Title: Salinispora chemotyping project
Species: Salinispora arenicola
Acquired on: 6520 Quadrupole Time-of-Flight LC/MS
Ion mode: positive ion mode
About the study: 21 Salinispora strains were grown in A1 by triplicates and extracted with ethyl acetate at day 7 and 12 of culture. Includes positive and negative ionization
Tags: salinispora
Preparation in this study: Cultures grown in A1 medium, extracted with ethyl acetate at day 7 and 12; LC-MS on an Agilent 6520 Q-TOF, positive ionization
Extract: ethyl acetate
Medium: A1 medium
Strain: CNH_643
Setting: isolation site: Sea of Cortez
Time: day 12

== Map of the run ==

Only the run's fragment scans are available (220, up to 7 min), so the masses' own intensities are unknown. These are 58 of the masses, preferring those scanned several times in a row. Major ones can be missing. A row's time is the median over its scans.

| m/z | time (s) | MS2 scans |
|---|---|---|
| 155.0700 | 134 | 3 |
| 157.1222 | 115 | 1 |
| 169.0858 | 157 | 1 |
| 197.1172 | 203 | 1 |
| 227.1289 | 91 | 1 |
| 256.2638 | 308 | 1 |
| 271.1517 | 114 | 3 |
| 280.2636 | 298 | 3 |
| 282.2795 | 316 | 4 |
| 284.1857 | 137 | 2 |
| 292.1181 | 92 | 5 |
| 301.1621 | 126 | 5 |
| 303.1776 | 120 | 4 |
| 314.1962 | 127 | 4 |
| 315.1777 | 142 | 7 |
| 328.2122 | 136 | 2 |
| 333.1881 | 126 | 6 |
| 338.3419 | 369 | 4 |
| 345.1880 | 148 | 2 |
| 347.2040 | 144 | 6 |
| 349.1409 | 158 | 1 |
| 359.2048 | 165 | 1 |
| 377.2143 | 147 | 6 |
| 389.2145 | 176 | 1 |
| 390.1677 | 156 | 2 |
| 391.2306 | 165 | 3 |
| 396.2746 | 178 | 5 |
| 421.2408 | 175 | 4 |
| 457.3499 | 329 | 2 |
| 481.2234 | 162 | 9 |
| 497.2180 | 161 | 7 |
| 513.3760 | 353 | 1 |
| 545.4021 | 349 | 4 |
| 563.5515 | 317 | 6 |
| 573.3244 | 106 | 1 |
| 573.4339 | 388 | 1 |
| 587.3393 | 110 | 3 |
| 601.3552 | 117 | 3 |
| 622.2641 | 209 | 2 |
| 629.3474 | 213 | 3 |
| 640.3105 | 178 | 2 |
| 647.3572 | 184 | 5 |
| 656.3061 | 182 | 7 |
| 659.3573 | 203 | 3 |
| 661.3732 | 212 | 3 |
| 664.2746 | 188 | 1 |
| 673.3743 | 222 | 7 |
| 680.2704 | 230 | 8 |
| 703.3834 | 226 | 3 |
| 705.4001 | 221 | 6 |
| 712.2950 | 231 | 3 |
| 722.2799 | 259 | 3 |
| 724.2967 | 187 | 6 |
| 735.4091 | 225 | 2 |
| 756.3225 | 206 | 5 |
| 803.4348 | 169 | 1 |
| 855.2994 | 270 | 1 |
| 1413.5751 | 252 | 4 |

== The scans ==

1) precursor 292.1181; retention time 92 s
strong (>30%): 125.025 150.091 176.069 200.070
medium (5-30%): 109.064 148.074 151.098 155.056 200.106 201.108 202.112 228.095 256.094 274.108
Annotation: Ion C15H18NO5+, likely [M+H]+ of C15H17NO5; structure open. Estimated probability 0.81.
Annotated peaks: 109.064 = C7H9O+ | 150.091 = C9H12NO+ | 151.098 = C9H13NO+• | 176.069 = C10H10NO2+ | 200.070 = C12H10NO2+ (C3H8O3 lost) | 200.106 = C13H14NO+ (C2H4O4 lost) | 274.108 = C15H16NO4+ (H2O lost)

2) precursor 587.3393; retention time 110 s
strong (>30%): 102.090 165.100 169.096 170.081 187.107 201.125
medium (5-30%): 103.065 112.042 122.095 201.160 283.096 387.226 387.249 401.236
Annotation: [M+H]+ of C26H46N6O9, probably desmethylenylnocardamine, O=C1CCC(=O)N(O)CCCCCNC(=O)CCC(=O)N(O)CCCCNC(=O)CCC(=O)N(O)CCCCCN1. Estimated probability 0.86. Likely class: Macrolactams.
Ranked candidates for C26H46N6O9 [M+H]+: desmethylenylnocardamine, O=C1CCC(=O)N(O)CCCCCNC(=O)CCC(=O)N(O)CCCCNC(=O)CCC(=O)N(O)CCCCCN1, p=0.86 | not listed, p=0.14
Annotated peaks: 170.081 = C8H12NO3+ | 187.107 = C8H15N2O3+ | 201.125 = C12H15N3+• | 201.160 = C10H21N2O2+ | 387.226 = C17H31N4O6+

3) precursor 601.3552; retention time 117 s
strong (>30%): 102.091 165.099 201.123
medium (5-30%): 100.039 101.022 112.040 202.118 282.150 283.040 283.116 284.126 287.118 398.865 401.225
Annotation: C27H48N6O9, seen as [M+H]+; assigned to deferrioxamine E, O=C1CCC(O)=NCCCCCN(O)C(=O)CCC(O)=NCCCCCN(O)C(=O)CCC(O)=NCCCCCN1O. Estimated probability 0.91. Likely class: Macrolactams.
Ranked candidates for C27H48N6O9 [M+H]+: deferrioxamine E, O=C1CCC(O)=NCCCCCN(O)C(=O)CCC(O)=NCCCCCN(O)C(=O)CCC(O)=NCCCCCN1O, p=0.91 | not listed, p=0.09
Annotated peaks: 100.039 = C4H6NO2+ | 102.091 = C5H12NO+ | 112.040 = C5H6NO2+ | 165.099 = C4H13N4O3+ | 201.123 = C9H17N2O3+ | 202.118 = C8H16N3O3+ | 282.150 = C18H20NO2+

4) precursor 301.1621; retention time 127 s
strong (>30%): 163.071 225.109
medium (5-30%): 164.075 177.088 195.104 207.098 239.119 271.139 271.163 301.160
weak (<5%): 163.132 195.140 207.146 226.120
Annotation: Ion C11H21N6O4+, likely [M+H]+ of C11H20N6O4; structure open. Estimated probability 0.92.
Ranked candidates: COCNc1nc(N(CO)COC)nc(N(CO)COC)n1 as [M+H-H2O]+, p=0.18 | COCNc1nc(NC(C)=O)nc(N(COC)COC)n1 as [M+H]+, p=0.07 | COCN(CO)c1nc(NCO)nc(N(COC)COC)n1 as [M+H-H2O]+, p=0.06 | COCNc1nc(N(C)COC)nc(N(C=O)COC)n1 as [M+H]+, p=0.04 | not listed, p=0.65
Annotated peaks: 177.088 = C6H13N2O4+ | 207.098 = C8H11N6O+ | 225.109 = C8H13N6O2+ (C3H8O2 lost) | 301.160 = C11H21N6O4+ (precursor)

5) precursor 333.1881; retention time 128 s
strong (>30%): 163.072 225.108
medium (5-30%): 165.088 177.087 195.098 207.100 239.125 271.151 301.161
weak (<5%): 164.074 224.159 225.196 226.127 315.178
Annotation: Ion C12H25N6O5+, likely [M+H]+ of C12H24N6O5; structure open. Estimated probability 0.97.
Ranked candidates for C12H24N6O5 [M+H]+: COCN(COC)c1nc(NCO)nc(N(COC)COC)n1, p=0.47 | COCNc1nc(N(CO)COC)nc(N(COC)COC)n1, p=0.30 | not listed, p=0.23
Annotated peaks: 163.072 = C6H7N6+ | 177.087 = C6H13N2O4+ | 195.098 = C6H15N2O5+ | 239.125 = C9H15N6O2+ | 271.151 = C10H19N6O3+ (C2H6O2 lost) | 301.161 = C11H21N6O4+ (CH4O lost)

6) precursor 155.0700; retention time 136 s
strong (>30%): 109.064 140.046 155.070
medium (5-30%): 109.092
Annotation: Ion C8H11O3+, likely [M+H]+ of C8H10O3; structure open. Estimated probability 0.91.
Annotated peaks: 109.064 = C7H9O+ (CH2O2 lost) | 140.046 = C7H8O3+• | 155.070 = C8H11O3+ (precursor)

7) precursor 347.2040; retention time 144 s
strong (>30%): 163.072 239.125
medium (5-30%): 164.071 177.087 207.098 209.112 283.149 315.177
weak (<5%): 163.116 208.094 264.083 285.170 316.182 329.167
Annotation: Tentatively COCNc1nc(N(COC)COC)nc(N(COC)COC)n1 (C13H26N6O5, [M+H]+). Estimated probability 0.69. Likely class: Triazines.
Ranked candidates for C13H26N6O5 [M+H]+: COCNc1nc(N(COC)COC)nc(N(COC)COC)n1, p=0.69 | not listed, p=0.31
Annotated peaks: 164.071 = C9H10NO2+ | 207.098 = C7H15N2O5+ | 209.112 = C7H17N2O5+ | 239.125 = C11H17N3O3+• | 283.149 = C11H19N6O3+ | 315.177 = C12H23N6O4+ (CH4O lost)

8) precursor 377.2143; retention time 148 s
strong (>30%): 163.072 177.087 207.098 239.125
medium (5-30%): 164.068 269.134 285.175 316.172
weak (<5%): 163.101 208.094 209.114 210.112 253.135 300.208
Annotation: Level 3: C14H28N6O6 | [M+H]+ | COCN(COC)c1nc(N(CO)COC)nc(N(COC)COC)n1 or isomer.
Annotated peaks: 239.125 = C11H17N3O3+•

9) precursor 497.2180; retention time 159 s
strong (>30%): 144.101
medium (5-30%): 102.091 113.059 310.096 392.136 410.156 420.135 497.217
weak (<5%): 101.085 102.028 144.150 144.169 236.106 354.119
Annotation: Ion C29H29N4O4+, likely [M+H]+ of C29H28N4O4; structure open. Estimated probability 0.76. Likely class: Indoles and derivatives.
Ranked candidates for C29H28N4O4 [M+H]+: 4'-N-methyl-5'-hydroxystaurosporine, COC1C(N(C)C)C(O)C2OC1(C)n1c3ccccc3c3c4c(c5c6ccccc6n2c5c31)C(=O)NC4, p=0.13 | COC1C(N(C)C)CC2OC1(C)n1c3ccccc3c3c4c(c5c6ccccc6n2c5c31)C(=O)NC4O (in silico), p=0.03 | not listed, p=0.84
Annotated peaks: 102.091 = C5H12NO+ | 113.059 = C6H9O2+ | 144.101 = C7H14NO2+ | 236.106 = C16H14NO+ | 310.096 = C20H12N3O+ | 392.136 = C25H18N3O2+ | 420.135 = C26H18N3O3+ | 497.217 = C29H29N4O4+ (precursor)

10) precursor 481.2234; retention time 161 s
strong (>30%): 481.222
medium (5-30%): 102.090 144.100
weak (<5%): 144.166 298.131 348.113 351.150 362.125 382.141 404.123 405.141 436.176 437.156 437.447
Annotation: Ion C29H29N4O3+, likely [M+H]+ of C29H28N4O3; structure open. Estimated probability 0.78. Likely class: Indoles and derivatives.
Ranked candidates for C29H28N4O3 [M+H]+: N,N-Dimethylstaurosporine, COC1C(N(C)C)CC2OC1(C)n1c3ccccc3c3c4c(c5c6ccccc6n2c5c31)C(=O)NC4, p=0.52 | not listed, p=0.48
Annotated peaks: 348.113 = C23H14N3O+ | 351.150 = C24H19N2O+ | 382.141 = C25H20NO3+ (C4H9N3 lost) | 481.222 = C29H29N4O3+ (precursor)

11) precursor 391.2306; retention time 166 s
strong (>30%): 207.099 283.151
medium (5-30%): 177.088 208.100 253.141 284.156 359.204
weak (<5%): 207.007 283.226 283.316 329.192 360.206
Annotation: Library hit: Hexa(methoxymethyl)melamine; C15H30N6O6; [M+H]+; n1c(N(COC)COC)nc(N(COC)COC)nc1N(COC)COC. Regioisomers cannot be ruled out by MS2. Compound class: Organonitrogen compounds.
Annotated peaks: 177.088 = C7H9N6+ | 207.099 = C8H11N6O+ | 283.151 = C13H21N3O4+• | 329.192 = C13H25N6O4+ (C2H6O2 lost) | 359.204 = C14H27N6O5+ (CH4O lost)

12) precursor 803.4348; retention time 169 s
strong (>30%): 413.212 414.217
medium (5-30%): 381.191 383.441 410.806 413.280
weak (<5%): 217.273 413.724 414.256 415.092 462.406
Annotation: Appears at about the same time as scan 11, and the two masses fit one molecule, C15H30N6O6, as [M+H]+ there and [2M+Na]+ here. Tentatively Hexa(methoxymethyl)melamine, COCN(COC)c1nc(N(COC)COC)nc(N(COC)COC)n1 (C15H30N6O6, [2M+Na]+). Another ion of the same compound would help confirm this. Estimated probability 0.57.

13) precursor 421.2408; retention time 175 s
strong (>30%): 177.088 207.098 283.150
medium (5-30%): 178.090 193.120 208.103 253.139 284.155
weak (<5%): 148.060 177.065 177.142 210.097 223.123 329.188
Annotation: [M+H]+ of C16H32N6O7, probably COCOCN(COC)c1nc(N(COC)COC)nc(N(COC)COC)n1. Estimated probability 0.75. Likely class: Organonitrogen compounds.
Ranked candidates for C16H32N6O7 [M+H]+: COCOCN(COC)c1nc(N(COC)COC)nc(N(COC)COC)n1, p=0.75 | not listed, p=0.25
Annotated peaks: 177.088 = C7H9N6+ | 253.139 = C9H21N2O6+ | 283.150 = C10H23N2O7+

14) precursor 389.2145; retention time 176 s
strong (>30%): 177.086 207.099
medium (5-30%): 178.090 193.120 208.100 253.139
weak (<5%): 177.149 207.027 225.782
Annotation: Ion C15H29N6O6+, likely [M+H]+ of C15H28N6O6; structure open. Estimated probability 0.86.
Ranked candidates for C15H28N6O6 [M+H]+: COCN(COC)c1nc(N(COC)COC)nc(N2COC(C)OC2)n1, p=0.10 | COCN(COC)c1nc(N(COC)COC)nc(N(COC)C(C)=O)n1 (in silico), p=0.03 | not listed, p=0.87
Annotated peaks: 177.086 = C6H13N2O4+ | 193.120 = C8H13N6+ | 207.099 = C8H11N6O+

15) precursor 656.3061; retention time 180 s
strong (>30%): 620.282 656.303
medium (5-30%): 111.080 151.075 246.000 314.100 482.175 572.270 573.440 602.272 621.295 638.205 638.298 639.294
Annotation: Best formula C34H40F3N5O5 as [M+H]+; not identified further.
Annotated peaks: 111.080 = C7H11O+ | 151.075 = C9H11O2+ | 602.272 = C34H35F3N5O2+ (3 H2O lost) | 620.282 = C34H37F3N5O3+ (2 H2O lost) | 621.295 = C34H38F3N5O3+• | 638.298 = C34H39F3N5O4+ (H2O lost) | 656.303 = C34H41F3N5O5+ (precursor)

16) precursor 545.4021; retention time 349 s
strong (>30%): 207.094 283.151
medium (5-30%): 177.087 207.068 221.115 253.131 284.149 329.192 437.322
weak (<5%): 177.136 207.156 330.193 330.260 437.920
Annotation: Ion C26H53N6O6+, likely [M+H]+ of C26H52N6O6; structure open. Estimated probability 0.77.
Ranked candidates for C26H52N6O6 [M+H]+: CCCCCCCCCCCCOCN(COC)c1nc(N(COC)COC)nc(N(COC)COC)n1 (in silico), p=0.22 | not listed, p=0.78
Annotated peaks: 221.115 = C9H13N6O+ | 283.151 = C11H19N6O3+ | 329.192 = C13H25N6O4+

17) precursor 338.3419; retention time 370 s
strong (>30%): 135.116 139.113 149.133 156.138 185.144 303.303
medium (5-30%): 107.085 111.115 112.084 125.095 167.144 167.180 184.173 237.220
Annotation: Ion C22H44NO+, likely [M+H]+ of C22H43NO; structure open. Estimated probability 0.98. Likely class: Fatty Acyls.
Annotated peaks: 107.085 = C8H11+ | 111.115 = C8H15+ | 135.116 = C10H15+ | 149.133 = C11H17+ | 156.138 = C9H18NO+ | 167.180 = C12H23+ | 237.220 = C16H29O+ | 303.303 = C22H39+ (H2O + NH3 lost)

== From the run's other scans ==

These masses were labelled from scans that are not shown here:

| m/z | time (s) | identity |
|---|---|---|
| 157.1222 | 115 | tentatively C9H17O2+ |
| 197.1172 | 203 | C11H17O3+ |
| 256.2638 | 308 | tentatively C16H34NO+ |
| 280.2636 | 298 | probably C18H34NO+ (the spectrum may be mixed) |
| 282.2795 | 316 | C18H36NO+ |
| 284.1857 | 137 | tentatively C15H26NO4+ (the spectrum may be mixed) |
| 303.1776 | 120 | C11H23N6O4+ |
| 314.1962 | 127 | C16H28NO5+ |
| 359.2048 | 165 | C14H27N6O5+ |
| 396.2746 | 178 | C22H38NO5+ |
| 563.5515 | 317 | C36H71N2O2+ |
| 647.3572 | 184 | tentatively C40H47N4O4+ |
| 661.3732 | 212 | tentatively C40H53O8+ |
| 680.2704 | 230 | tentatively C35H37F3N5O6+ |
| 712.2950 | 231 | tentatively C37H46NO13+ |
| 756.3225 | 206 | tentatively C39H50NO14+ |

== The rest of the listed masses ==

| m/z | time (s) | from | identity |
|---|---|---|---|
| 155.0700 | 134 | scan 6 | probably C8H10O3 [M+H]+ |
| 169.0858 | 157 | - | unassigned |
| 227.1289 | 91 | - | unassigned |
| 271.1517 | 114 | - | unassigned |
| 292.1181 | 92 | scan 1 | probably C15H17NO5 [M+H]+ |
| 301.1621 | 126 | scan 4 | probably C11H20N6O4 [M+H]+ |
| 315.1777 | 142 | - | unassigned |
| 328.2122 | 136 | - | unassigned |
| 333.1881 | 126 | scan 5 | probably C12H24N6O5 [M+H]+ |
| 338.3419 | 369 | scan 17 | probably C22H43NO [M+H]+ |
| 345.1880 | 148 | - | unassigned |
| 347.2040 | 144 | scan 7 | tentatively COCNc1nc(N(COC)COC)nc(N(COC)COC)n1, C13H26N6O5 [M+H]+, usually a lab contaminant |
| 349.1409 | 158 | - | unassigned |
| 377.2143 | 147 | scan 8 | tentatively COCN(CO)c1nc(N(COC)COC)nc(N(COC)COC)n1 or an isomer, C14H28N6O6 [M+H]+, usually a lab contaminant |
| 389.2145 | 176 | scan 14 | probably C15H28N6O6 [M+H]+ |
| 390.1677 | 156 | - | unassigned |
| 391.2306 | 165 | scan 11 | putatively Hexa(methoxymethyl)melamine, C15H30N6O6 [M+H]+, usually a lab contaminant |
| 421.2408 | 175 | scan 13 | likely COCOCN(COC)c1nc(N(COC)COC)nc(N(COC)COC)n1, C16H32N6O7 [M+H]+, usually a lab contaminant |
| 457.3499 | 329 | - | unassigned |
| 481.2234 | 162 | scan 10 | probably C29H28N4O3 [M+H]+ |
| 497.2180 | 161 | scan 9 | probably C29H28N4O4 [M+H]+ |
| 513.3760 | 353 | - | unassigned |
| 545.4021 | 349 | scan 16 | probably C26H52N6O6 [M+H]+ |
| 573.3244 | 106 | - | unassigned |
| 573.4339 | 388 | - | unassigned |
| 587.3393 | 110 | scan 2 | likely desmethylenylnocardamine, C26H46N6O9 [M+H]+ |
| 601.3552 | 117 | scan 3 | deferrioxamine E, C27H48N6O9 [M+H]+ |
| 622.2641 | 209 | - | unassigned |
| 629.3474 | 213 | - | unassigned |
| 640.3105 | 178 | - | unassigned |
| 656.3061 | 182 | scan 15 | probably C34H40F3N5O5 [M+H]+ |
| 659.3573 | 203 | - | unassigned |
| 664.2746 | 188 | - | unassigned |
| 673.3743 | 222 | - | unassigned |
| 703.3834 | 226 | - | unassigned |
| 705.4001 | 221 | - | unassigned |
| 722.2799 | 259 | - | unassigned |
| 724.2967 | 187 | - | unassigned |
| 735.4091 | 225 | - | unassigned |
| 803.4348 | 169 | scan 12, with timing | probably [2M+Na]+ of the molecule that gives 391.2306 (putatively Hexa(methoxymethyl)melamine), usually a lab contaminant |
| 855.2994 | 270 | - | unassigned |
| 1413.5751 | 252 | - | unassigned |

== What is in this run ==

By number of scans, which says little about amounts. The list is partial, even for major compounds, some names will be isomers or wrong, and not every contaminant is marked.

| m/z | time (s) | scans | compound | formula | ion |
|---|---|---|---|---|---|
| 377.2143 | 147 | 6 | tentatively COCN(CO)c1nc(N(COC)COC)nc(N(COC)COC)n1 or an isomer, usually a lab contaminant | C14H28N6O6 | [M+H]+ |
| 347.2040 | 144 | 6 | tentatively COCNc1nc(N(COC)COC)nc(N(COC)COC)n1, usually a lab contaminant | C13H26N6O5 | [M+H]+ |
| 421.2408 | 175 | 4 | likely COCOCN(COC)c1nc(N(COC)COC)nc(N(COC)COC)n1, usually a lab contaminant | C16H32N6O7 | [M+H]+ |
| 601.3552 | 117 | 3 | deferrioxamine E | C27H48N6O9 | [M+H]+ |
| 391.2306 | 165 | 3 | putatively Hexa(methoxymethyl)melamine, usually a lab contaminant | C15H30N6O6 | [M+H]+ |
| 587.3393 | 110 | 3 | likely desmethylenylnocardamine | C26H46N6O9 | [M+H]+ |